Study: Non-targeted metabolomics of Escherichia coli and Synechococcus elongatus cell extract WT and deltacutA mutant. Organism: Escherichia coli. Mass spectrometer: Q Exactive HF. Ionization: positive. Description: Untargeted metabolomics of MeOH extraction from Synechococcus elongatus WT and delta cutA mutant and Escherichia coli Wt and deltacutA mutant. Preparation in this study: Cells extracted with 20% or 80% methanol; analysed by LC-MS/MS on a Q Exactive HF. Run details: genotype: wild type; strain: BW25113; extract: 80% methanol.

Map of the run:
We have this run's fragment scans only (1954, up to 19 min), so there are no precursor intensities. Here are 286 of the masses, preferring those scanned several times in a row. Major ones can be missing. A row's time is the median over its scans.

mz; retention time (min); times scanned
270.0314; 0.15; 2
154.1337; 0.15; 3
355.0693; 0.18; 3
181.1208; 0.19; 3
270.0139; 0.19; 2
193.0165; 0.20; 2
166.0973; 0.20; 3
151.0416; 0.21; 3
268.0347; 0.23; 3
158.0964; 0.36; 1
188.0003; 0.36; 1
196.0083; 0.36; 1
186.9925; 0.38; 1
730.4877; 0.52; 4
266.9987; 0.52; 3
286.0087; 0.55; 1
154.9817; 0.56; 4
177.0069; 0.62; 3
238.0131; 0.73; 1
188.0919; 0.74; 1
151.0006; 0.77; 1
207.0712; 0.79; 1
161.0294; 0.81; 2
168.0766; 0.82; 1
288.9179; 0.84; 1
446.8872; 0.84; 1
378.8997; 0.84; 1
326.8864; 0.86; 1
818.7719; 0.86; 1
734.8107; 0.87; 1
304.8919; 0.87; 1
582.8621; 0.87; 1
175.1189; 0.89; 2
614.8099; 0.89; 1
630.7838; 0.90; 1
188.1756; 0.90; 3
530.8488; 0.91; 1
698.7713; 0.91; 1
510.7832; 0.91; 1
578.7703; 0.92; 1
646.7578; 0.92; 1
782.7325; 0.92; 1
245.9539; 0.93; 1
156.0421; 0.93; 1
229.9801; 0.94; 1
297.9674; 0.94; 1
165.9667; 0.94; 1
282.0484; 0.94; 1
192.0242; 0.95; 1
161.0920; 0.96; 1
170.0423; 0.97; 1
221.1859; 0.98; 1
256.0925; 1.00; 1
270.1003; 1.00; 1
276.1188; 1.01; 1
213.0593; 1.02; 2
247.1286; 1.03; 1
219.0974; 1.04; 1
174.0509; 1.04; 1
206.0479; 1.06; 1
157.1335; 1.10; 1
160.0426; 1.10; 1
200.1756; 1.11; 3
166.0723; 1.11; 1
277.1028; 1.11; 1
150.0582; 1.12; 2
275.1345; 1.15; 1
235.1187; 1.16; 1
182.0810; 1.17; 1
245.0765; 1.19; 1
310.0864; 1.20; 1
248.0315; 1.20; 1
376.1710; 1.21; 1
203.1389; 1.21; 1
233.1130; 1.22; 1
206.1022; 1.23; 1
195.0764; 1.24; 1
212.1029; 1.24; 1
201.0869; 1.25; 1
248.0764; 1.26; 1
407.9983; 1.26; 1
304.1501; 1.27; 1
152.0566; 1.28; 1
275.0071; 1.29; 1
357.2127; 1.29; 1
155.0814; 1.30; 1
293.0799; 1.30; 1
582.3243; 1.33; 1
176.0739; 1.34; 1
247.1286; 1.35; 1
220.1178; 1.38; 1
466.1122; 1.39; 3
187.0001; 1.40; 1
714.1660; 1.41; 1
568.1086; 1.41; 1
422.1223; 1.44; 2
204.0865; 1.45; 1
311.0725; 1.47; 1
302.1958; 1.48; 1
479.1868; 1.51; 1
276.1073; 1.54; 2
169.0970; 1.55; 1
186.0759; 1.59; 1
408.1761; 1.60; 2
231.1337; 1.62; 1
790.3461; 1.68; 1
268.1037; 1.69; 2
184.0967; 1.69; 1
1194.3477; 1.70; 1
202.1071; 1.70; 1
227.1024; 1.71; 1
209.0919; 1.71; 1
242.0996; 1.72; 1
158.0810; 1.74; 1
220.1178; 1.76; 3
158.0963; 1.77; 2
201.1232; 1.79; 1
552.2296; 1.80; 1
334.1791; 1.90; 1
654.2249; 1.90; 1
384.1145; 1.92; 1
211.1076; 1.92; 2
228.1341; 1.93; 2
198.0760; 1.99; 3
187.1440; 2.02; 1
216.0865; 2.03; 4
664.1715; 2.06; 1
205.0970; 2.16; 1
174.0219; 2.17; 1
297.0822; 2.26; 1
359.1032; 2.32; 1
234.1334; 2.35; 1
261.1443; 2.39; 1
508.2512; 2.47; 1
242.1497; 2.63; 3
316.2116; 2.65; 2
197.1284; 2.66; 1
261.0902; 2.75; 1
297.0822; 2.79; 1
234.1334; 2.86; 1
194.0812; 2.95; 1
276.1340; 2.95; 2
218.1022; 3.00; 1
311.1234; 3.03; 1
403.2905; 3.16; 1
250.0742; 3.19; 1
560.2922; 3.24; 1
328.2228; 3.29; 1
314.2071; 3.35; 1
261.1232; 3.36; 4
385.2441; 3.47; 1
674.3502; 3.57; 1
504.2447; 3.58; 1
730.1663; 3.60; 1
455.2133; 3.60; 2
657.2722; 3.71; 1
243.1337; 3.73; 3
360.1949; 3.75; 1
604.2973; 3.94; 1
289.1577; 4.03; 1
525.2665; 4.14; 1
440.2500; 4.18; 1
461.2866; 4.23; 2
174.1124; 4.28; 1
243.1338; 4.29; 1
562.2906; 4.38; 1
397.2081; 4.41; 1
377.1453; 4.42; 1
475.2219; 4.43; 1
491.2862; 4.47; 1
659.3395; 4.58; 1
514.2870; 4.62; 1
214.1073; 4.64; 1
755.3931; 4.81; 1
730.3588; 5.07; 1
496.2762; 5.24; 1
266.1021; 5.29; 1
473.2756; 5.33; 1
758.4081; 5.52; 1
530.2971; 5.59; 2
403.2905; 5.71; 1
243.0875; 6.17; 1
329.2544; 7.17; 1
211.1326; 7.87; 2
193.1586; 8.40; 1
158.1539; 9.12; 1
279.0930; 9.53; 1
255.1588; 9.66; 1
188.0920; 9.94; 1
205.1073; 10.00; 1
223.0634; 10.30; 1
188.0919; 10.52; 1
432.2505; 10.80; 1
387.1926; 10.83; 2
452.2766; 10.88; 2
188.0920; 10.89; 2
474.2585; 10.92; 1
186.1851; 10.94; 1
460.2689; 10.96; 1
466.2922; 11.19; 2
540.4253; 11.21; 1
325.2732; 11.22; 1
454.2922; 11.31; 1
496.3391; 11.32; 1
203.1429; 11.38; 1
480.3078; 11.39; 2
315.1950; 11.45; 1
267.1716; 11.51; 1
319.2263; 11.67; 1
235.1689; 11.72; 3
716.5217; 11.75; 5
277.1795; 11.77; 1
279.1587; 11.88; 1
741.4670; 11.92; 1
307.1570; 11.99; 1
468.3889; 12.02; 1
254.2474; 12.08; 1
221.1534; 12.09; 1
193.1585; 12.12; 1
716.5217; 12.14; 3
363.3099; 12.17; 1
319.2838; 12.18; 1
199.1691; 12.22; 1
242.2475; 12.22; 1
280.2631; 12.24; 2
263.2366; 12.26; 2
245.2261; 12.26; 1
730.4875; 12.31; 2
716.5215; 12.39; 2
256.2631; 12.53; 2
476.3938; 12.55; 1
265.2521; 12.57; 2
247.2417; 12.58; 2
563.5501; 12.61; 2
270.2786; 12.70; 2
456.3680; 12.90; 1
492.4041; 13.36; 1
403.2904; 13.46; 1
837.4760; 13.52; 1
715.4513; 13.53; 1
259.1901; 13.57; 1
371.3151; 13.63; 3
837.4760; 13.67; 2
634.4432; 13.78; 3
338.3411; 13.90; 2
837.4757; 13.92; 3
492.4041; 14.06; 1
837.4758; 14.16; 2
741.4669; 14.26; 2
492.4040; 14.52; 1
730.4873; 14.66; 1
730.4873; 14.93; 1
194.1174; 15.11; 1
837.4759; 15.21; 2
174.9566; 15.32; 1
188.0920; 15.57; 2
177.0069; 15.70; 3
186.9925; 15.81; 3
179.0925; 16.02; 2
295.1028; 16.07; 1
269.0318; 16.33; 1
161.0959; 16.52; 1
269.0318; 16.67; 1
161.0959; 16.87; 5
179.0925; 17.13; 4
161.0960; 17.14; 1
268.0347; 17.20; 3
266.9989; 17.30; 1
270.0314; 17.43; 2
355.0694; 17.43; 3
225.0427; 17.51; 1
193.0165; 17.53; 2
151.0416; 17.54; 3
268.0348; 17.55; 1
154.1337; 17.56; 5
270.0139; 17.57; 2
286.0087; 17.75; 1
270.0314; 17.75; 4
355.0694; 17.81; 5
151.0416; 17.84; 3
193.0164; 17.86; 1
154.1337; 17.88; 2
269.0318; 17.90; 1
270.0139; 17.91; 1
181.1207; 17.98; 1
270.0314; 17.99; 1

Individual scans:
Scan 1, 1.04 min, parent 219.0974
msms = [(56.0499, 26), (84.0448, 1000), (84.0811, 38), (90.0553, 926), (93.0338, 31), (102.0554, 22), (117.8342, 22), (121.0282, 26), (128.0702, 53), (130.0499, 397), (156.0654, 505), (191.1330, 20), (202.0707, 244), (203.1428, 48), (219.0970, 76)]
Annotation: [M+H]+, C8H14N2O5, CC(NC(=O)CCC(N)C(=O)O)C(=O)O, Gamma-Glutamylalanine [level 2]. Class: Organic acids and derivatives / Carboxylic acids and derivatives.
Peak formulas, by exact mass: 56.0499: C3H6N+; 84.0448: C4H6NO+; 90.0553: C3H8NO2+; 102.0554: C4H8NO2+ from *CCC(N)C(=O)O; 128.0702: C6H10NO2+ (C2H5NO3 lost); 130.0499: C5H8NO3+ (C3H7NO2 lost); 156.0654: C7H10NO3+ (CH5NO2 lost); 202.0707: C8H12NO5+ (NH3 lost); 219.0970: precursor

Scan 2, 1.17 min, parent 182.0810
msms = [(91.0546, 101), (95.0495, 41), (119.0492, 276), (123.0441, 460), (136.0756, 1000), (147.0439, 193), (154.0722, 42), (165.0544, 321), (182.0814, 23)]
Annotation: C9H11NO3, seen as [M+H]+. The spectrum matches Tyrosine, NC(Cc1ccc(O)cc1)C(=O)O (MSI level 2). Compound class: Organic acids and derivatives / Carboxylic acids and derivatives.
Peak formulas, by exact mass: 91.0546: C7H7+ (C2H5NO3 lost); 95.0495: C6H7O+ (C3H5NO2 lost); 119.0492: C8H7O+ (CH5NO2 lost); 123.0441: C7H7O2+ (C2H5NO lost); 136.0756: C8H10NO+ (CH2O2 lost); 147.0439: C9H7O2+ (H2O + NH3 lost); 165.0544: C9H9O3+ (NH3 lost); 182.0814: precursor

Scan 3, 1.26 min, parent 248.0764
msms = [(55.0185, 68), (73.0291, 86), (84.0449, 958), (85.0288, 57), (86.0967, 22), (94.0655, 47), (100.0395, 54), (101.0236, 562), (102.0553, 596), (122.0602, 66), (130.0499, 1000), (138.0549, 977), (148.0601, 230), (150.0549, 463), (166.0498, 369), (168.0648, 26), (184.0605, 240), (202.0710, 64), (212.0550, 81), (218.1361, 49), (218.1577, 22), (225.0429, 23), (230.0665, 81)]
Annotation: [M+H]+ of C9H13NO7; best candidate, uncertain: N(2)-Succinylglutamate, O=C(O)CCC(=O)NC(CCC(=O)O)C(=O)O. Estimated probability 0.64. Class: Carboxylic acids and derivatives.
Peak formulas, by exact mass: 55.0185: C3H3O+; 73.0291: C3H5O2+; 84.0449: C4H6NO+; 85.0288: C4H5O2+; 94.0655: C6H8N+; 100.0395: C4H6NO2+; 101.0236: C4H5O3+; 102.0553: C4H8NO2+; 122.0602: C7H8NO+; 130.0499: C5H8NO3+; 138.0549: C7H8NO2+; 148.0601: C5H10NO4+; 150.0549: C8H8NO2+; 166.0498: C8H8NO3+; 184.0605: C8H10NO4+ (CH2O2 + H2O lost); 202.0710: C8H12NO5+ (CH2O2 lost); 212.0550: C9H10NO5+ (2 H2O lost); 230.0665: C9H12NO6+ (H2O lost)
Chance of each structure for C9H13NO7 [M+H]+: N(2)-Succinylglutamate, O=C(O)CCC(=O)NC(CCC(=O)O)C(=O)O, p=0.64; none of these, p=0.36

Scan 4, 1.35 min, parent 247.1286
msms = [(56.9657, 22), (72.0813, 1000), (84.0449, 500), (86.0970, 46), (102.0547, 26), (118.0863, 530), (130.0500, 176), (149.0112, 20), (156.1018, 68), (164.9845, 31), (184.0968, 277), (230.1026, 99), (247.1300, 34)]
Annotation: [M+H]+ of C10H18N2O5, probably gamma-glutamylvaline, CC(C)C(NC(=O)CCC(N)C(=O)O)C(=O)O. Estimated probability 0.71. Class: Carboxylic acids and derivatives.
Peak formulas, by exact mass: 72.0813: C4H10N+ valine immonium; 84.0449: C4H6NO+; 86.0970: C5H12N+; 118.0863: C5H12NO2+ from *NC(C(=O)O)C(C)C; 130.0500: C5H8NO3+ from *C(=O)CCC(N)C(=O)O; 156.1018: C8H14NO2+ (C2H5NO3 lost); 184.0968: C9H14NO3+ (CH5NO2 lost); 230.1026: C10H16NO5+ (NH3 lost); 247.1300: precursor
Chance of each structure for C10H18N2O5 [M+H]+: gamma-glutamylvaline, CC(C)C(NC(=O)CCC(N)C(=O)O)C(=O)O, p=0.71; 2-amino-5-[[(1S)-1-carboxybutyl]amino]-5-oxopentanoic acid, CCCC(NC(=O)CCC(N)C(=O)O)C(=O)O, p=0.04; none of these, p=0.25

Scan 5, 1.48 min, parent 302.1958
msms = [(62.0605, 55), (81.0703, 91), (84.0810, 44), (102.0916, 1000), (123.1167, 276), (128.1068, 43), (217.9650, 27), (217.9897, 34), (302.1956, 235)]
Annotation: [M+H]+ of C15H27NO5; best candidate, uncertain: CC1(C)CC(OC(=O)CCC(=O)O)CC(C)(C)N1CCO. Estimated probability 0.65.
Peak formulas, by exact mass: 62.0605: C2H8NO+; 81.0703: C6H9+; 84.0810: C5H10N+; 102.0916: C5H12NO+; 123.1167: C9H15+; 128.1068: C7H14NO+; 302.1956: precursor
Chance of each structure for C15H27NO5 [M+H]+: CC1(C)CC(OC(=O)CCC(=O)O)CC(C)(C)N1CCO, p=0.65; CC1(C)CC(O)CC(C)(C)N1CCOC(=O)CCC(=O)O, p=0.05; CCON1C(C)(C)CC(OC(=O)CCC(=O)O)CC1(C)C, p=0.04; CC(O)N1C(C)(C)CC(OC(=O)CCC(=O)O)CC1(C)C, p=0.03; none of these, p=0.23

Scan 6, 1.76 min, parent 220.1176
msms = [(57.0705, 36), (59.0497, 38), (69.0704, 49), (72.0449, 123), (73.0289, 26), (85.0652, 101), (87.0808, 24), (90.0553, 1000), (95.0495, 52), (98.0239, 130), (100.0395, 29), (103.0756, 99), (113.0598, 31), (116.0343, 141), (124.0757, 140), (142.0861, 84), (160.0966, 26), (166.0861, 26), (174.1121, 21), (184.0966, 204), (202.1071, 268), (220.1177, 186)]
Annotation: pantothenic acid, C9H17NO5, [M+H]+, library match (level 2). SMILES CC(C)(CO)C(O)C(=O)NCCC(=O)O. Class: Organic oxygen compounds / Organooxygen compounds.
Peak formulas, by exact mass: 57.0705: C4H9+; 59.0497: C3H7O+; 69.0704: C5H9+; 72.0449: C3H6NO+; 73.0289: C3H5O2+; 85.0652: C5H9O+; 87.0808: C5H11O+; 90.0553: C3H8NO2+; 95.0495: C6H7O+; 98.0239: C4H4NO2+; 100.0395: C4H6NO2+; 103.0756: C5H11O2+ from *C(O)C(C)(C)CO; 113.0598: C6H9O2+; 116.0343: C4H6NO3+ from *C(=O)NCCC(=O)O; 124.0757: C7H10NO+; 142.0861: C7H12NO2+ (C2H6O3 lost); 160.0966: C7H14NO3+ from *CNC(=O)C(O)C(C)(C)CO; 166.0861: C9H12NO2+ (3 H2O lost); 174.1121: C8H16NO3+ (CH2O2 lost); 184.0966: C9H14NO3+ (2 H2O lost); 202.1071: C9H16NO4+ (H2O lost); 220.1177: precursor

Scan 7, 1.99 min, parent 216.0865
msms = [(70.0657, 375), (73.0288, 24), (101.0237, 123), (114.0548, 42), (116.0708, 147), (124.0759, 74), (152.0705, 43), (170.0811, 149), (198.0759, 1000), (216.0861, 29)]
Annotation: [M+H]+ of C9H13NO5, probably Succinyl-L-proline, O=C(O)CCC(=O)N1CCCC1C(=O)O. Estimated probability 0.78. Class: Carboxylic acids and derivatives.
Peak formulas, by exact mass: 70.0657: C4H8N+ pyrrolinium (proline/pyrrolidine immonium); 101.0237: C4H5O3+ from *C(=O)CCC(=O)O; 114.0548: C5H8NO2+ from *N1CCCC1C(=O)O; 116.0708: C5H10NO2+ from *N1CCCC1C(=O)O; 124.0759: C7H10NO+ (C2H4O4 lost); 152.0705: C8H10NO2+ (CH2O2 + H2O lost); 170.0811: C8H12NO3+ (CH2O2 lost); 198.0759: C9H12NO4+ (H2O lost); 216.0861: precursor
Chance of each structure for C9H13NO5 [M+H]+: Succinyl-L-proline, O=C(O)CCC(=O)N1CCCC1C(=O)O, p=0.78; none of these, p=0.22

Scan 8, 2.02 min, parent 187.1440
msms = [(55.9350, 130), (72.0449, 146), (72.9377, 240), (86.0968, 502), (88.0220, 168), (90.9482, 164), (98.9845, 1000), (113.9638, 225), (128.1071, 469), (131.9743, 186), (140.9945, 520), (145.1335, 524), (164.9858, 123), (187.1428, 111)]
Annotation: [M+H]+ of C9H18N2O2; best candidate, uncertain: N-(5-acetamidopentyl)acetamide, CC(=O)NCCCCCNC(C)=O. Much of the strong signal is not assigned to this ion.

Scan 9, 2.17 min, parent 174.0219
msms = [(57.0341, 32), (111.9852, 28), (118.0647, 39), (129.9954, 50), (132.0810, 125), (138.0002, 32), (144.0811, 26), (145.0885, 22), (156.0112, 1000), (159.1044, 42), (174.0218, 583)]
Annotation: [M+H]+ of C6H7NO3S; best candidate, uncertain: 2-(1-hydroxyethyl)-1,3-thiazole-4-carboxylic acid, CC(O)c1nc(C(=O)O)cs1. Estimated probability 0.69. Class: Azoles.
Peak formulas, by exact mass: 129.9954: C4H4NO2S+ (C2H4O lost); 156.0112: C6H6NO2S+ (H2O lost); 174.0218: precursor
Chance of each structure for C6H7NO3S [M+H]+: 2-(1-hydroxyethyl)-1,3-thiazole-4-carboxylic acid, CC(O)c1nc(C(=O)O)cs1, p=0.69; none of these, p=0.31

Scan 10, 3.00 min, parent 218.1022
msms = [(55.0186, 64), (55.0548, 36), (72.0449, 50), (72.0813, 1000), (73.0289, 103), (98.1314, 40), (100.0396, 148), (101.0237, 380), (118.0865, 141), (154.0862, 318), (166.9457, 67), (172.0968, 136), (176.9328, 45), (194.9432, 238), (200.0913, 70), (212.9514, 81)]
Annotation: [M+H]+ of C9H15NO5, probably 2-(3-carboxypropanoylamino)-3-methylbutanoic acid, CC(C)C(NC(=O)CCC(=O)O)C(=O)O. Estimated probability 0.72. Class: Carboxylic acids and derivatives.
Peak formulas, by exact mass: 55.0186: C3H3O+; 72.0449: C3H6NO+; 72.0813: C4H10N+ valine immonium; 73.0289: C3H5O2+; 100.0396: C4H6NO2+; 101.0237: C4H5O3+ from *C(=O)CCC(=O)O; 118.0865: C5H12NO2+ from *NC(C(=O)O)C(C)C; 154.0862: C8H12NO2+ (CH2O2 + H2O lost); 172.0968: C8H14NO3+ (CH2O2 lost); 200.0913: C9H14NO4+ (H2O lost)
Chance of each structure for C9H15NO5 [M+H]+: 2-(3-carboxypropanoylamino)-3-methylbutanoic acid, CC(C)C(NC(=O)CCC(=O)O)C(=O)O, p=0.72; none of these, p=0.28

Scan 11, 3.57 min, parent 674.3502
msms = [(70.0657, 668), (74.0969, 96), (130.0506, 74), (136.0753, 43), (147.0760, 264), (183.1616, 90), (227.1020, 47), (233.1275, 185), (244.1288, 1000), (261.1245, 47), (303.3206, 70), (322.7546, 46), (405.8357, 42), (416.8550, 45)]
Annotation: Tentatively CC(N)C(=O)NC(C(=O)N1CCCC1C(=O)NC(Cc1ccc(O)cc1)C(=O)N1CCCC1C(=O)NC(CCC(N)=O)C(=O)O)C(C)C or a related isomer (C32H47N7O9, [M+H]+). Estimated probability 0.55. Class: Carboxylic acids and derivatives.
Peak formulas, by exact mass: 70.0657: C4H8N+; 74.0969: C4H12N+; 130.0506: C5H8NO3+; 136.0753: C8H10NO+; 147.0760: C5H11N2O3+; 227.1020: C10H15N2O4+; 233.1275: C11H15N5O+•; 244.1288: C10H18N3O4+; 261.1245: C14H17N2O3+

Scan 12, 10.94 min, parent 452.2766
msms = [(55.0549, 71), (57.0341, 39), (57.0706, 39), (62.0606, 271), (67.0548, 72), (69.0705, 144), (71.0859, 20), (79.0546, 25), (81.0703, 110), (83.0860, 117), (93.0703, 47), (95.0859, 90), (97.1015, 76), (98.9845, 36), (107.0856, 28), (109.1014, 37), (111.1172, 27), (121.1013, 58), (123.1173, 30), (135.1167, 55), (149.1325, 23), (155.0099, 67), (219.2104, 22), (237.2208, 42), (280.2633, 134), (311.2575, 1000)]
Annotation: Fragments are those of a lysophosphatidylethanolamine. Mass fits LPE 16:1, C21H42NO7P, as [M+H]+.
Peak formulas, by exact mass: 55.0549: C4H7+; 62.0606: C2H8NO+; 67.0548: C5H7+; 69.0705: C5H9+; 81.0703: C6H9+; 83.0860: C6H11+; 93.0703: C7H9+; 95.0859: C7H11+; 97.1015: C7H13+; 121.1013: C9H13+; 135.1167: C10H15+; 155.0099: C3H8O5P+; 237.2208: C16H29O+; 280.2633: C18H34NO+; 311.2575: C19H35O3+

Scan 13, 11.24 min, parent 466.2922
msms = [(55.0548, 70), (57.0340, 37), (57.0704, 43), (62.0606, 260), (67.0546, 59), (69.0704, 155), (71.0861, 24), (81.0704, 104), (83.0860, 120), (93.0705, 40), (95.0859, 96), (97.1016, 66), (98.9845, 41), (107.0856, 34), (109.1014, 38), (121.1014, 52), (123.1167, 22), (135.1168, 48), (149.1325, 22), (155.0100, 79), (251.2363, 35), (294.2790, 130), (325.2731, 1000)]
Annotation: [M+H]+ of LPE 17:1, C22H44NO7P (rule-based lipid annotation).
Peak formulas, by exact mass: 55.0548: C4H7+; 57.0704: C4H9+; 62.0606: C2H8NO+; 67.0546: C5H7+; 69.0704: C5H9+; 81.0704: C6H9+; 83.0860: C6H11+; 93.0705: C7H9+; 95.0859: C7H11+; 97.1016: C7H13+; 98.9845: H4O4P+; 121.1014: C9H13+; 135.1168: C10H15+; 155.0100: C3H8O5P+; 294.2790: C19H36NO+; 325.2731: C20H37O3+

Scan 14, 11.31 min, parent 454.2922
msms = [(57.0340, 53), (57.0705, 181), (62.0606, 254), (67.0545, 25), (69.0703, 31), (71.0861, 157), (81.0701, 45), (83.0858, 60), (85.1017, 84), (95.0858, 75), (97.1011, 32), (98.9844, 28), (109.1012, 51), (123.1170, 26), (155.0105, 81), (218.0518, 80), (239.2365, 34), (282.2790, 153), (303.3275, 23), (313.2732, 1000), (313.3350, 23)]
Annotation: LPE 16:0, C21H44NO7P, [M+H]+; lysophosphatidylethanolamine by its class-specific fragments.
Peak formulas, by exact mass: 57.0340: C3H5O+; 57.0705: C4H9+; 62.0606: C2H8NO+; 71.0861: C5H11+; 81.0701: C6H9+; 83.0858: C6H11+; 85.1017: C6H13+; 95.0858: C7H11+; 109.1012: C8H13+; 155.0105: C3H8O5P+; 282.2790: C18H36NO+; 313.2732: C19H37O3+

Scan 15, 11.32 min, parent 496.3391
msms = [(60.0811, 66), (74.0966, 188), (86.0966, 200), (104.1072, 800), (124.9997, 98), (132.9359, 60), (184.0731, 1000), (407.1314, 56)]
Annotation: lysophosphatidylcholine; LPC 16:0; C24H50NO7P; [M+H]+. The spectrum gives chain length, not branching or attachment site.
Peak formulas, by exact mass: 60.0811: C3H10N+; 74.0966: C4H12N+; 86.0966: C5H12N+; 104.1072: C5H14NO+; 124.9997: C2H6O4P+; 184.0731: C5H15NO4P+

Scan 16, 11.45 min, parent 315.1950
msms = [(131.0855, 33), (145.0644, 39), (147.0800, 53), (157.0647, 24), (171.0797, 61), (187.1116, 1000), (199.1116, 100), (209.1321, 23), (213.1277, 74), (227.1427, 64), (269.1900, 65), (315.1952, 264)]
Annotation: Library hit: 1,4a-dimethyl-9-oxo-7-propan-2-yl-3,4,10,10a-tetrahydro-2H-phenanthrene-1-carboxylic acid; C20H26O3; [M+H]+; CC(C)c1ccc2c(c1)C(=O)CC1C(C)(C(=O)O)CCCC21C. Class: Prenol lipids.
Peak formulas, by exact mass: 131.0855: C10H11+; 145.0644: C10H9O+; 147.0800: C10H11O+; 171.0797: C12H11O+; 187.1116: C13H15O+; 199.1116: C14H15O+; 209.1321: C16H17+; 213.1277: C15H17O+; 227.1427: C16H19O+ (C4H8O2 lost); 269.1900: C19H25O+ (CH2O2 lost); 315.1952: precursor

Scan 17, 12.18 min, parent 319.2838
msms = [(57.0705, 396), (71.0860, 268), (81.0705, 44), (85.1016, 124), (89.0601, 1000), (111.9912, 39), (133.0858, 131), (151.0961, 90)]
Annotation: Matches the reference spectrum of Triethylene Glycol Monododecyl Ether. Formula C18H38O4, ion [M+H]+, structure CCCCCCCCCCCCOCCOCCOCCO. Branching and double-bond position are not determined by this spectrum.
Peak formulas, by exact mass: 57.0705: C4H9+; 71.0860: C5H11+; 85.1016: C6H13+; 151.0961: C6H15O4+

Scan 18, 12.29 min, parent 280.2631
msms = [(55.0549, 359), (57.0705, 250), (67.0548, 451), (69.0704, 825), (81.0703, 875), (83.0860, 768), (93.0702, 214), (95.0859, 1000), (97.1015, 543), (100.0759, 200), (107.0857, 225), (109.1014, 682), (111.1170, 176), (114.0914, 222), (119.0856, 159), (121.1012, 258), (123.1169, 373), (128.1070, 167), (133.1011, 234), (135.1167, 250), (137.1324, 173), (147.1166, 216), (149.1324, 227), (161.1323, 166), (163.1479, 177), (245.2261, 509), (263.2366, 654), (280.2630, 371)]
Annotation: Tentatively the lipid FA 18:2 amide (C18H33NO, [M+H]+). Estimated probability 0.66.
Peak formulas, by exact mass: 55.0549: C4H7+; 57.0705: C4H9+; 67.0548: C5H7+; 69.0704: C5H9+; 81.0703: C6H9+; 83.0860: C6H11+; 93.0702: C7H9+; 95.0859: C7H11+; 97.1015: C7H13+; 100.0759: C5H10NO+; 107.0857: C8H11+; 109.1014: C8H13+; 111.1170: C8H15+; 114.0914: C6H12NO+; 119.0856: C9H11+; 121.1012: C9H13+; 123.1169: C9H15+; 128.1070: C7H14NO+; 133.1011: C10H13+; 135.1167: C10H15+; 137.1324: C10H17+; 147.1166: C11H15+; 149.1324: C11H17+; 163.1479: C12H19+; 245.2261: C18H29+ (H2O + NH3 lost); 263.2366: C18H31O+ (NH3 lost); 280.2630: precursor

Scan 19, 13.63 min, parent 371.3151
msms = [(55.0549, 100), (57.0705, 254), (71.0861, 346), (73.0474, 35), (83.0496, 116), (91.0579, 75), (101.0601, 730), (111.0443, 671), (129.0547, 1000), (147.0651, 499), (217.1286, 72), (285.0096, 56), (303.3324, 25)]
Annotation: [M+H]+ of Di(2-ethylhexyl) adipate (C22H42O4); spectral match. CCCCC(CC)COC(=O)CCCCC(=O)OCC(CC)CCCC. Compound class: Lipids and lipid-like molecules > Fatty Acyls.
Peak formulas, by exact mass: 55.0549: C4H7+; 57.0705: C4H9+ from *CCCC; 71.0861: C5H11+; 83.0496: C5H7O+; 101.0601: C5H9O2+; 111.0443: C6H7O2+; 129.0547: C6H9O3+; 147.0651: C6H11O4+

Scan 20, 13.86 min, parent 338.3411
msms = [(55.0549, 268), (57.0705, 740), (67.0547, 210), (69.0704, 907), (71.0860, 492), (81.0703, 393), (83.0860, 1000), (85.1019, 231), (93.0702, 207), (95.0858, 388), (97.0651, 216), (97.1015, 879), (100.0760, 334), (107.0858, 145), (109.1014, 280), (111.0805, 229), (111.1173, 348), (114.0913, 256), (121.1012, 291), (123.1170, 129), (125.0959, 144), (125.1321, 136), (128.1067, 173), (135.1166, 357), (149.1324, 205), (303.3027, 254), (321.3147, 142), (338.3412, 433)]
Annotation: [M+H]+ of FA 22:1 amide, C22H43NO; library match, given at the level the spectrum supports. Double-bond position and branching are not determined. Belongs to fatty acid amide.
Peak formulas, by exact mass: 55.0549: C4H7+; 57.0705: C4H9+; 67.0547: C5H7+; 69.0704: C5H9+; 71.0860: C5H11+; 81.0703: C6H9+; 83.0860: C6H11+; 85.1019: C6H13+; 93.0702: C7H9+; 95.0858: C7H11+; 97.0651: C6H9O+; 97.1015: C7H13+; 100.0760: C5H10NO+; 107.0858: C8H11+; 109.1014: C8H13+; 111.0805: C7H11O+; 111.1173: C8H15+; 114.0913: C6H12NO+; 121.1012: C9H13+; 123.1170: C9H15+; 125.0959: C8H13O+; 125.1321: C9H17+; 128.1067: C7H14NO+; 135.1166: C10H15+; 149.1324: C11H17+; 321.3147: C22H41O+ (NH3 lost); 338.3412: precursor

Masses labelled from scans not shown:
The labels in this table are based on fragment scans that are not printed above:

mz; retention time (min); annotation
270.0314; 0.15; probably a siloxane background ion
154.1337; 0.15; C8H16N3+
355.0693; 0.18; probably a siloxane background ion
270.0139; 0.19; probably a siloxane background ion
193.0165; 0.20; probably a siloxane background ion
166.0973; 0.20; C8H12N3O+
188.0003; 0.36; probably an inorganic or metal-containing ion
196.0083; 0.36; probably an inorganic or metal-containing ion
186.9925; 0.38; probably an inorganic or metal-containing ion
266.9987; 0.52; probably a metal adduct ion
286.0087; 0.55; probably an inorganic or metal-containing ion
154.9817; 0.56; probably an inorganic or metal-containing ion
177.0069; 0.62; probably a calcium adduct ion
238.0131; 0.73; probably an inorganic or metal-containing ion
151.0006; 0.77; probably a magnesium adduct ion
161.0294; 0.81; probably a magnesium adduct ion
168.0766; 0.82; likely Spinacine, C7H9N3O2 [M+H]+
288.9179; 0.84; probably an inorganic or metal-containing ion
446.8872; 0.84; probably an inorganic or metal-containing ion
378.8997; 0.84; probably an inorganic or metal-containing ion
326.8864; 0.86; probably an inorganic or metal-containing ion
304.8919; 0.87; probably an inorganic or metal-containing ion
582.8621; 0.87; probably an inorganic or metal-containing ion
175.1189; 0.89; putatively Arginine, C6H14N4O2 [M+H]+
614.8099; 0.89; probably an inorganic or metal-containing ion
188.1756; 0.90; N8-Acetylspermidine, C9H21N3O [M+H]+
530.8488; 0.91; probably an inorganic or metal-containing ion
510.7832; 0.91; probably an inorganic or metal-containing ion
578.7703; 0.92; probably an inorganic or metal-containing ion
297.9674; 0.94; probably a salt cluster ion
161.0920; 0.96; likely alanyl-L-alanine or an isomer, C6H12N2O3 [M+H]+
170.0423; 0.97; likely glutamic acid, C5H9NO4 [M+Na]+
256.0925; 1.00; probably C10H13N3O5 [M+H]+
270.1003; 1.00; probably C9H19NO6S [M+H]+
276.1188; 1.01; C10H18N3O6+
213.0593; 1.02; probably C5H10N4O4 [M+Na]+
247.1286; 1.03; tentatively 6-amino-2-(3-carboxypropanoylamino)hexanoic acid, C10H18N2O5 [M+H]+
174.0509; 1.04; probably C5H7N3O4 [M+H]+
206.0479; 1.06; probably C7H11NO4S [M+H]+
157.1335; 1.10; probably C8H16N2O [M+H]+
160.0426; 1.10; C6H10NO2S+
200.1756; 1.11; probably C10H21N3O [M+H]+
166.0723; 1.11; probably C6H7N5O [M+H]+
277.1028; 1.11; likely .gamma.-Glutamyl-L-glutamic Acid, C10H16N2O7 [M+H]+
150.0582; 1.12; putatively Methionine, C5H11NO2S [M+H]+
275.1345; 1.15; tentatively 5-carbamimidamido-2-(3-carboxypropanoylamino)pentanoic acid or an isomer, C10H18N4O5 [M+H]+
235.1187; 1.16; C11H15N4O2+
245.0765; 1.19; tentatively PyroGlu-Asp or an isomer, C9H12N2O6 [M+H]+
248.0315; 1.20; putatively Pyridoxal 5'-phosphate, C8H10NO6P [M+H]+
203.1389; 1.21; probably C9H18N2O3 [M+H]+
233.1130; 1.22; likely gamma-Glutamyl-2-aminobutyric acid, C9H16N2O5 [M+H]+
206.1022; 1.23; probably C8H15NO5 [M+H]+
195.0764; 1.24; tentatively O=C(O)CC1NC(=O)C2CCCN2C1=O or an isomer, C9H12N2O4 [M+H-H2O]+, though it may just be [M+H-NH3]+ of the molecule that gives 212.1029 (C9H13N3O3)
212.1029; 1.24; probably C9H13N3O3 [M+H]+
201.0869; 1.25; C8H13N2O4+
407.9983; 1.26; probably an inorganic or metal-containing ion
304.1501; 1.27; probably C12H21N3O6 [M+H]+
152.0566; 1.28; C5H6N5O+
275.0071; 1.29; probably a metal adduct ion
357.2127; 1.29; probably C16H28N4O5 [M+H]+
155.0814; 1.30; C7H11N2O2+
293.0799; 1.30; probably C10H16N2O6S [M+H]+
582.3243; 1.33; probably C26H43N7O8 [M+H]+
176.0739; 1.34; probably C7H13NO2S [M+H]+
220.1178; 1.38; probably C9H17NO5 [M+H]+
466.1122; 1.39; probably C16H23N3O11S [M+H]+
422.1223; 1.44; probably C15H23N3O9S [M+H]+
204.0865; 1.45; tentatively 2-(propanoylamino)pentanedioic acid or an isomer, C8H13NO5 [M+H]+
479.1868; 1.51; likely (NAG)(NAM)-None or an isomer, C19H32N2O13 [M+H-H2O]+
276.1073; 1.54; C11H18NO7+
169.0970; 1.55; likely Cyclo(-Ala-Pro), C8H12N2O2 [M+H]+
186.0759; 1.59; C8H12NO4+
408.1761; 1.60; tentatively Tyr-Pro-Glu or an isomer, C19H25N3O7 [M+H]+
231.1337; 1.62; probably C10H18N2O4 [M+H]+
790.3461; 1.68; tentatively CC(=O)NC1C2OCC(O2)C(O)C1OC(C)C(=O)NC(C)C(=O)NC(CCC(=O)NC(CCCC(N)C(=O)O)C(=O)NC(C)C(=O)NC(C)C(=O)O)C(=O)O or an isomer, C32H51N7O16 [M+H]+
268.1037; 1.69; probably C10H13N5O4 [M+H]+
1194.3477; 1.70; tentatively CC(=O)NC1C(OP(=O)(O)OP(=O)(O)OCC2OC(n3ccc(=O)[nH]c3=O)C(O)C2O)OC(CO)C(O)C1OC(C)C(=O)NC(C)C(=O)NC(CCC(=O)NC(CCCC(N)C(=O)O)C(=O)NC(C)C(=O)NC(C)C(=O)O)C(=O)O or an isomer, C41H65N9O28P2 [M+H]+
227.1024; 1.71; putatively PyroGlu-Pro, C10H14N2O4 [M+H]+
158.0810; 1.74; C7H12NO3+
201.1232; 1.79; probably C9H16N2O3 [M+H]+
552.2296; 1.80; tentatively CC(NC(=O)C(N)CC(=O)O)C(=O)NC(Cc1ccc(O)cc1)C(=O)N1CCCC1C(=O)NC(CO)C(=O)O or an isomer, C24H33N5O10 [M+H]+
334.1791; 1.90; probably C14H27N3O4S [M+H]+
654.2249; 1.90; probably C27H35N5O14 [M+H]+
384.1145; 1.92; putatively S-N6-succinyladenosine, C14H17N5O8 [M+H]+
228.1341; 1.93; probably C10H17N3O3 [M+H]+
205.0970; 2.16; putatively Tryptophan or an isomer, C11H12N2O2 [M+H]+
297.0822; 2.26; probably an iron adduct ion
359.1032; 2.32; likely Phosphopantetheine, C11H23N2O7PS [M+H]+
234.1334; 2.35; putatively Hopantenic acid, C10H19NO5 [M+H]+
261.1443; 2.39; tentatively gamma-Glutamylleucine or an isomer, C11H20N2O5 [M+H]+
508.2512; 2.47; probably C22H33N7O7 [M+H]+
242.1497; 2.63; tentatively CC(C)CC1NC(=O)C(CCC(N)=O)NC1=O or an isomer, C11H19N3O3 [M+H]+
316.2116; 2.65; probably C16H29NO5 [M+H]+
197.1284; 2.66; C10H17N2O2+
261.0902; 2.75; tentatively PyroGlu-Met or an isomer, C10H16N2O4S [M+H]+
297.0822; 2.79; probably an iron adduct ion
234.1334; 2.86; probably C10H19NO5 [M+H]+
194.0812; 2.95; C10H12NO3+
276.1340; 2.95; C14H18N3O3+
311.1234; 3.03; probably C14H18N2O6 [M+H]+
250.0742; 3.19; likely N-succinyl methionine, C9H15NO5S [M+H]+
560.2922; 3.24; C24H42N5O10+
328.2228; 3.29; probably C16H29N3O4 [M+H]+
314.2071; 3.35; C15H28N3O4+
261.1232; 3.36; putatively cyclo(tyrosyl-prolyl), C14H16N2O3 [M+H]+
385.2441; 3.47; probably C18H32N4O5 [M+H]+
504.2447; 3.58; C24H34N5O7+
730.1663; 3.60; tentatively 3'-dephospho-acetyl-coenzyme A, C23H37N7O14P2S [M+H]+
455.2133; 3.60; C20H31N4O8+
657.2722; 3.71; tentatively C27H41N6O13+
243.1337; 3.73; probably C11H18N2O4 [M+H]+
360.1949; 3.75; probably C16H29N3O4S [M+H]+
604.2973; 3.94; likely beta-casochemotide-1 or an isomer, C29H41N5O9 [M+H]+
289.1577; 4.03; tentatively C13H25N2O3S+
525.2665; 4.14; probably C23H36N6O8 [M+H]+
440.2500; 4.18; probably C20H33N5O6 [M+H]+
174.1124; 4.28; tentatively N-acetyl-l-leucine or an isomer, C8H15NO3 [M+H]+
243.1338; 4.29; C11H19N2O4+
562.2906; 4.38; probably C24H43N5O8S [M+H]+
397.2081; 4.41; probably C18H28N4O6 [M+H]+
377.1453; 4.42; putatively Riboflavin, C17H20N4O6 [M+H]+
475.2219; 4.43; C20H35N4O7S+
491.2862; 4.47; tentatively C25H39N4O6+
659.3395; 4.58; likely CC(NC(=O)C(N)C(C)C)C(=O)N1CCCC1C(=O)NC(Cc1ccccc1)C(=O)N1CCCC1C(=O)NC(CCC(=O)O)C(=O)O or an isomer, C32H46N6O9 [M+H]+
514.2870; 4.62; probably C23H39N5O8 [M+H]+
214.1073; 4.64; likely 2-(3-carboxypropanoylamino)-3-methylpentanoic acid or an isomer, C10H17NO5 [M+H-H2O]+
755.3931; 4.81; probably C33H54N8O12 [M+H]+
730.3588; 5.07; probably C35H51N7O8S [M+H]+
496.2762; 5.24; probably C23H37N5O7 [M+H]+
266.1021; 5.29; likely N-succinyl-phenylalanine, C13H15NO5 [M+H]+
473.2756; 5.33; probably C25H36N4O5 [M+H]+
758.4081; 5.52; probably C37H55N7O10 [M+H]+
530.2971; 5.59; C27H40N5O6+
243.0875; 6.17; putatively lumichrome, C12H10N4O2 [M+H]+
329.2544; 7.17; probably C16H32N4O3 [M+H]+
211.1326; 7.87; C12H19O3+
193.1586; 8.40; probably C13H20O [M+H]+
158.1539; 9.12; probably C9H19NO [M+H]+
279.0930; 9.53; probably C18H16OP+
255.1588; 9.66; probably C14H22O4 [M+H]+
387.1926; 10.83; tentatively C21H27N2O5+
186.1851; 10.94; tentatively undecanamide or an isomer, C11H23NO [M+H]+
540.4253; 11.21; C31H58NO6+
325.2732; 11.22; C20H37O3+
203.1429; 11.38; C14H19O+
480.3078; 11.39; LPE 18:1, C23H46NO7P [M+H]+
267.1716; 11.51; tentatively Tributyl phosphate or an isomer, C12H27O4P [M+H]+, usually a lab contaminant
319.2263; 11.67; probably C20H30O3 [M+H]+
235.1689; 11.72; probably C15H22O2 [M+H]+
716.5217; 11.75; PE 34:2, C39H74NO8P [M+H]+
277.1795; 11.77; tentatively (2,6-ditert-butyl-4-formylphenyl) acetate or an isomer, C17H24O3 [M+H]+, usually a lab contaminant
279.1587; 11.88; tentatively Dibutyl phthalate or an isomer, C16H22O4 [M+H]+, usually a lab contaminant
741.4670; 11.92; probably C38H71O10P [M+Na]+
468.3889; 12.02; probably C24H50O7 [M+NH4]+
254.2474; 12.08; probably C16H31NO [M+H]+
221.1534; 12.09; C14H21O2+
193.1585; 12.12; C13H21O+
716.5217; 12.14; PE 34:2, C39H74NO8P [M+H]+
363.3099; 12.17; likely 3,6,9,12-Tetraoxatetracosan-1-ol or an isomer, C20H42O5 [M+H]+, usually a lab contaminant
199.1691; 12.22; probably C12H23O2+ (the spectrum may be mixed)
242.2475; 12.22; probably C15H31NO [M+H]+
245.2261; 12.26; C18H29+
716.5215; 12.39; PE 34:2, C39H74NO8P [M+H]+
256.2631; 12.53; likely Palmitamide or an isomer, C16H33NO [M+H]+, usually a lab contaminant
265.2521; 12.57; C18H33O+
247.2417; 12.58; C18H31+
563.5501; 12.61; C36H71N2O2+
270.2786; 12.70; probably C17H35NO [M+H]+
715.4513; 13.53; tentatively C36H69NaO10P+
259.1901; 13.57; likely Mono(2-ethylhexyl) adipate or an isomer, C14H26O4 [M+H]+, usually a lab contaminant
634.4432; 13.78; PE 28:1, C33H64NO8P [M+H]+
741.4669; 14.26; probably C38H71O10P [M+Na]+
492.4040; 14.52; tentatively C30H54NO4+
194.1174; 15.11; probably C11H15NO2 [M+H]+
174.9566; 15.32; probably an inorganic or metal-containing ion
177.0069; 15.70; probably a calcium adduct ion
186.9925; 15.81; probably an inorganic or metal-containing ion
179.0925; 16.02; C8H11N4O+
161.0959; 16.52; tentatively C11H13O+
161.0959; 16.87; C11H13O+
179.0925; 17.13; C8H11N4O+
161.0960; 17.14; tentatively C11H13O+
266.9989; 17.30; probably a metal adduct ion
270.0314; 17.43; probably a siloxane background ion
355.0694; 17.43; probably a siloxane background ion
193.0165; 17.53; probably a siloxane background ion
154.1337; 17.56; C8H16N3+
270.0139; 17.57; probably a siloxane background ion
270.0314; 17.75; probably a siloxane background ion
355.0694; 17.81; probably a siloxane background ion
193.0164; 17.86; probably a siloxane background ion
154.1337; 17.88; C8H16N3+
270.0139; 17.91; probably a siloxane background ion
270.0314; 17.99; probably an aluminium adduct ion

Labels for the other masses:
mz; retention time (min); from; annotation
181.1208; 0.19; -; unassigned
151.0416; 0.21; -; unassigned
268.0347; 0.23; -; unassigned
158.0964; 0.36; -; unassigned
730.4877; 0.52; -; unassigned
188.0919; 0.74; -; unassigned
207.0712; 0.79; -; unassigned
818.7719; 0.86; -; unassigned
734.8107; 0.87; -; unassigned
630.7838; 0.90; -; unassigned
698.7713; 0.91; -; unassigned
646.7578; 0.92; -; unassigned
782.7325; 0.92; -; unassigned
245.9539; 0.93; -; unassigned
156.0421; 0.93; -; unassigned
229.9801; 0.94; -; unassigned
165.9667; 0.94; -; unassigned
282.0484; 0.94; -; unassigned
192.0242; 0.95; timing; probably [M+2Na-H]+ of the molecule that gives 170.0423 (likely glutamic acid)
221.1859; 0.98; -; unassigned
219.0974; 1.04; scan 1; putatively Gamma-Glutamylalanine, C8H14N2O5 [M+H]+
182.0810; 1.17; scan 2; putatively Tyrosine, C9H11NO3 [M+H]+
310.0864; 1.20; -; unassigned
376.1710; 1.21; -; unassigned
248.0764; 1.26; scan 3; tentatively N(2)-Succinylglutamate, C9H13NO7 [M+H]+
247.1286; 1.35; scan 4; likely gamma-glutamylvaline, C10H18N2O5 [M+H]+
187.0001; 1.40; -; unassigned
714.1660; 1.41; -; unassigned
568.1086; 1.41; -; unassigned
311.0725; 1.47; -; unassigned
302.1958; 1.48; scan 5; tentatively CC1(C)CC(OC(=O)CCC(=O)O)CC(C)(C)N1CCO, C15H27NO5 [M+H]+, usually a lab contaminant
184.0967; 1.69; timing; probably [M+H-2H2O]+ of the molecule that gives 220.1178 (putatively pantothenic acid)
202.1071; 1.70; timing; probably [M+H-H2O]+ of the molecule that gives 220.1178 (putatively pantothenic acid)
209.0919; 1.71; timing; probably [M+H-H2O]+ of the molecule that gives 227.1024 (putatively PyroGlu-Pro)
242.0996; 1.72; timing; probably [M+Na]+ of the molecule that gives 220.1178 (putatively pantothenic acid)
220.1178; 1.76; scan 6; putatively pantothenic acid, C9H17NO5 [M+H]+
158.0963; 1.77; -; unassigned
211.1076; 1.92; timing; probably [M+H-NH3]+ of the molecule that gives 228.1341 (C10H17N3O3)
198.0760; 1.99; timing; probably [M+H-H2O]+ of the molecule that gives 216.0865 (likely Succinyl-L-proline)
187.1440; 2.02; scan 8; tentatively N-(5-acetamidopentyl)acetamide, C9H18N2O2 [M+H]+ (the spectrum may be mixed)
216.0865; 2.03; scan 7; likely Succinyl-L-proline, C9H13NO5 [M+H]+
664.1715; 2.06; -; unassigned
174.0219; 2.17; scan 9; tentatively 2-(1-hydroxyethyl)-1,3-thiazole-4-carboxylic acid, C6H7NO3S [M+H]+
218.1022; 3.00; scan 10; likely 2-(3-carboxypropanoylamino)-3-methylbutanoic acid, C9H15NO5 [M+H]+
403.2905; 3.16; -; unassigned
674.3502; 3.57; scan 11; tentatively CC(N)C(=O)NC(C(=O)N1CCCC1C(=O)NC(Cc1ccc(O)cc1)C(=O)N1CCCC1C(=O)NC(CCC(N)=O)C(=O)O)C(C)C or an isomer, C32H47N7O9 [M+H]+
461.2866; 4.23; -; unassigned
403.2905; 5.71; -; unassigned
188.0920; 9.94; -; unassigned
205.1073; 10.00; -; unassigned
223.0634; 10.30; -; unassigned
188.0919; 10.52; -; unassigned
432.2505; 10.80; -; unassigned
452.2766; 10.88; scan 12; LPE 16:1, C21H42NO7P [M+H]+
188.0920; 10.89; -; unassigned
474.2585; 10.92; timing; probably [M+Na]+ of the molecule that gives 452.2766 (LPE 16:1)
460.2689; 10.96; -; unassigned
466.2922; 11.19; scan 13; LPE 17:1, C22H44NO7P [M+H]+
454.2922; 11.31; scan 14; LPE 16:0, C21H44NO7P [M+H]+
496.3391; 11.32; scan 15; LPC 16:0, C24H50NO7P [M+H]+
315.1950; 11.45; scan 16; putatively 1,4a-dimethyl-9-oxo-7-propan-2-yl-3,4,10,10a-tetrahydro-2H-phenanthrene-1-carboxylic acid, C20H26O3 [M+H]+
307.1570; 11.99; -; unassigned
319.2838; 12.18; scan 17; putatively Triethylene Glycol Monododecyl Ether or an isomer, C18H38O4 [M+H]+, usually a lab contaminant
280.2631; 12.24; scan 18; tentatively FA 18:2 amide, C18H33NO [M+H]+
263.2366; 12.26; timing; probably [M+H-NH3]+ of the molecule that gives 280.2631 (tentatively FA 18:2 amide)
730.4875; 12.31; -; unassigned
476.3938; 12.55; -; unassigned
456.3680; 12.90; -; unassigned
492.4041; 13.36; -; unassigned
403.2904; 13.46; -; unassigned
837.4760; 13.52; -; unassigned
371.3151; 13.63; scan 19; putatively Di(2-ethylhexyl) adipate, C22H42O4 [M+H]+, usually a lab contaminant
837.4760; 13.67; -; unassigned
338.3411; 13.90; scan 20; putatively FA 22:1 amide, C22H43NO [M+H]+, usually a lab contaminant
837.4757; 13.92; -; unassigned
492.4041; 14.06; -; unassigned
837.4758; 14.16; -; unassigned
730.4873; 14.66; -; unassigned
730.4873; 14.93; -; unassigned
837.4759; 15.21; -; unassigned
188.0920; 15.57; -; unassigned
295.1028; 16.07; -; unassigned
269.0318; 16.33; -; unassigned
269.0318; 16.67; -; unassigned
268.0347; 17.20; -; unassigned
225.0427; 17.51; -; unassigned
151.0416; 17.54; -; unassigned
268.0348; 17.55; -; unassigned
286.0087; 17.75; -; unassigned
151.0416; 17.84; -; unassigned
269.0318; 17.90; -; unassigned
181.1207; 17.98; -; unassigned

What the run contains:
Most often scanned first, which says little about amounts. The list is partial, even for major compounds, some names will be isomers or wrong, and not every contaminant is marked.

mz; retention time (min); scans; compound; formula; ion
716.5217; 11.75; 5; PE 34:2; C39H74NO8P; [M+H]+
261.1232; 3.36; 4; putatively cyclo(tyrosyl-prolyl); C14H16N2O3; [M+H]+
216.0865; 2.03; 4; likely Succinyl-L-proline; C9H13NO5; [M+H]+
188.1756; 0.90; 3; N8-Acetylspermidine; C9H21N3O; [M+H]+
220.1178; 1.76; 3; putatively pantothenic acid; C9H17NO5; [M+H]+
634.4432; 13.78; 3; PE 28:1; C33H64NO8P; [M+H]+
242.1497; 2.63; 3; tentatively CC(C)CC1NC(=O)C(CCC(N)=O)NC1=O or an isomer; C11H19N3O3; [M+H]+
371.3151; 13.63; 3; putatively Di(2-ethylhexyl) adipate, usually a lab contaminant; C22H42O4; [M+H]+
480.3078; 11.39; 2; LPE 18:1; C23H46NO7P; [M+H]+
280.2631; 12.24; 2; tentatively FA 18:2 amide; C18H33NO; [M+H]+
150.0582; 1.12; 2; putatively Methionine; C5H11NO2S; [M+H]+
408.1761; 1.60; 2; tentatively Tyr-Pro-Glu or an isomer; C19H25N3O7; [M+H]+
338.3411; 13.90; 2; putatively FA 22:1 amide, usually a lab contaminant; C22H43NO; [M+H]+
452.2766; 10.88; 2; LPE 16:1; C21H42NO7P; [M+H]+
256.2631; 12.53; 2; likely Palmitamide or an isomer, usually a lab contaminant; C16H33NO; [M+H]+
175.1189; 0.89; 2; putatively Arginine; C6H14N4O2; [M+H]+
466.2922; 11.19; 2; LPE 17:1; C22H44NO7P; [M+H]+
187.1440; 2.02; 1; tentatively N-(5-acetamidopentyl)acetamide (the spectrum may be mixed); C9H18N2O2; [M+H]+
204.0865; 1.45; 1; tentatively 2-(propanoylamino)pentanedioic acid or an isomer; C8H13NO5; [M+H]+
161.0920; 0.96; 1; likely alanyl-L-alanine or an isomer; C6H12N2O3; [M+H]+
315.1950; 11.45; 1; putatively 1,4a-dimethyl-9-oxo-7-propan-2-yl-3,4,10,10a-tetrahydro-2H-phenanthrene-1-carboxylic acid; C20H26O3; [M+H]+
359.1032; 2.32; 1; likely Phosphopantetheine; C11H23N2O7PS; [M+H]+
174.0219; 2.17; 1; tentatively 2-(1-hydroxyethyl)-1,3-thiazole-4-carboxylic acid; C6H7NO3S; [M+H]+
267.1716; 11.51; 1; tentatively Tributyl phosphate or an isomer, usually a lab contaminant; C12H27O4P; [M+H]+
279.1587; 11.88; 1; tentatively Dibutyl phthalate or an isomer, usually a lab contaminant; C16H22O4; [M+H]+
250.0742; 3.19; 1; likely N-succinyl methionine; C9H15NO5S; [M+H]+
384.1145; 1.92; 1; putatively S-N6-succinyladenosine; C14H17N5O8; [M+H]+
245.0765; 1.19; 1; tentatively PyroGlu-Asp or an isomer; C9H12N2O6; [M+H]+
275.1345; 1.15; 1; tentatively 5-carbamimidamido-2-(3-carboxypropanoylamino)pentanoic acid or an isomer; C10H18N4O5; [M+H]+
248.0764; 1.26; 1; tentatively N(2)-Succinylglutamate; C9H13NO7; [M+H]+
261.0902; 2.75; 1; tentatively PyroGlu-Met or an isomer; C10H16N2O4S; [M+H]+
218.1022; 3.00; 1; likely 2-(3-carboxypropanoylamino)-3-methylbutanoic acid; C9H15NO5; [M+H]+
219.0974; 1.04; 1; putatively Gamma-Glutamylalanine; C8H14N2O5; [M+H]+
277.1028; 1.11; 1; likely .gamma.-Glutamyl-L-glutamic Acid; C10H16N2O7; [M+H]+
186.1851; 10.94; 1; tentatively undecanamide or an isomer; C11H23NO; [M+H]+
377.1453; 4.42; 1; putatively Riboflavin; C17H20N4O6; [M+H]+
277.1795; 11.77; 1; tentatively (2,6-ditert-butyl-4-formylphenyl) acetate or an isomer, usually a lab contaminant; C17H24O3; [M+H]+
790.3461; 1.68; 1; tentatively CC(=O)NC1C2OCC(O2)C(O)C1OC(C)C(=O)NC(C)C(=O)NC(CCC(=O)NC(CCCC(N)C(=O)O)C(=O)NC(C)C(=O)NC(C)C(=O)O)C(=O)O or an isomer; C32H51N7O16; [M+H]+
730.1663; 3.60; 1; tentatively 3'-dephospho-acetyl-coenzyme A; C23H37N7O14P2S; [M+H]+
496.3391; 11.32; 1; LPC 16:0; C24H50NO7P; [M+H]+
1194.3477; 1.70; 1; tentatively CC(=O)NC1C(OP(=O)(O)OP(=O)(O)OCC2OC(n3ccc(=O)[nH]c3=O)C(O)C2O)OC(CO)C(O)C1OC(C)C(=O)NC(C)C(=O)NC(CCC(=O)NC(CCCC(N)C(=O)O)C(=O)NC(C)C(=O)NC(C)C(=O)O)C(=O)O or an isomer; C41H65N9O28P2; [M+H]+
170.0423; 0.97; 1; likely glutamic acid; C5H9NO4; [M+Na]+
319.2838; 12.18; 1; putatively Triethylene Glycol Monododecyl Ether or an isomer, usually a lab contaminant; C18H38O4; [M+H]+
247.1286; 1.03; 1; tentatively 6-amino-2-(3-carboxypropanoylamino)hexanoic acid; C10H18N2O5; [M+H]+
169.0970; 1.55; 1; likely Cyclo(-Ala-Pro); C8H12N2O2; [M+H]+
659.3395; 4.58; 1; likely CC(NC(=O)C(N)C(C)C)C(=O)N1CCCC1C(=O)NC(Cc1ccccc1)C(=O)N1CCCC1C(=O)NC(CCC(=O)O)C(=O)O or an isomer; C32H46N6O9; [M+H]+
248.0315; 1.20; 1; putatively Pyridoxal 5'-phosphate; C8H10NO6P; [M+H]+
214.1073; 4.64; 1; likely 2-(3-carboxypropanoylamino)-3-methylpentanoic acid or an isomer; C10H17NO5; [M+H-H2O]+
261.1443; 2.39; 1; tentatively gamma-Glutamylleucine or an isomer; C11H20N2O5; [M+H]+
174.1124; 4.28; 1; tentatively N-acetyl-l-leucine or an isomer; C8H15NO3; [M+H]+
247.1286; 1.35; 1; likely gamma-glutamylvaline; C10H18N2O5; [M+H]+
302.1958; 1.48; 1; tentatively CC1(C)CC(OC(=O)CCC(=O)O)CC(C)(C)N1CCO, usually a lab contaminant; C15H27NO5; [M+H]+
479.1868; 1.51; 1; likely (NAG)(NAM)-None or an isomer; C19H32N2O13; [M+H-H2O]+
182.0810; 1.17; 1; putatively Tyrosine; C9H11NO3; [M+H]+
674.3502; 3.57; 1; tentatively CC(N)C(=O)NC(C(=O)N1CCCC1C(=O)NC(Cc1ccc(O)cc1)C(=O)N1CCCC1C(=O)NC(CCC(N)=O)C(=O)O)C(C)C or an isomer; C32H47N7O9; [M+H]+
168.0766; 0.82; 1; likely Spinacine; C7H9N3O2; [M+H]+
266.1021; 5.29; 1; likely N-succinyl-phenylalanine; C13H15NO5; [M+H]+
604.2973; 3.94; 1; likely beta-casochemotide-1 or an isomer; C29H41N5O9; [M+H]+
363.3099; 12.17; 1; likely 3,6,9,12-Tetraoxatetracosan-1-ol or an isomer, usually a lab contaminant; C20H42O5; [M+H]+
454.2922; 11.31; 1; LPE 16:0; C21H44NO7P; [M+H]+
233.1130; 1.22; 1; likely gamma-Glutamyl-2-aminobutyric acid; C9H16N2O5; [M+H]+
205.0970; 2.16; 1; putatively Tryptophan or an isomer; C11H12N2O2; [M+H]+
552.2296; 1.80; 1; tentatively CC(NC(=O)C(N)CC(=O)O)C(=O)NC(Cc1ccc(O)cc1)C(=O)N1CCCC1C(=O)NC(CO)C(=O)O or an isomer; C24H33N5O10; [M+H]+
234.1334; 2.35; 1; putatively Hopantenic acid; C10H19NO5; [M+H]+
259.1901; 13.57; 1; likely Mono(2-ethylhexyl) adipate or an isomer, usually a lab contaminant; C14H26O4; [M+H]+
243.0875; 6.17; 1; putatively lumichrome; C12H10N4O2; [M+H]+
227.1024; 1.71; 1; putatively PyroGlu-Pro; C10H14N2O4; [M+H]+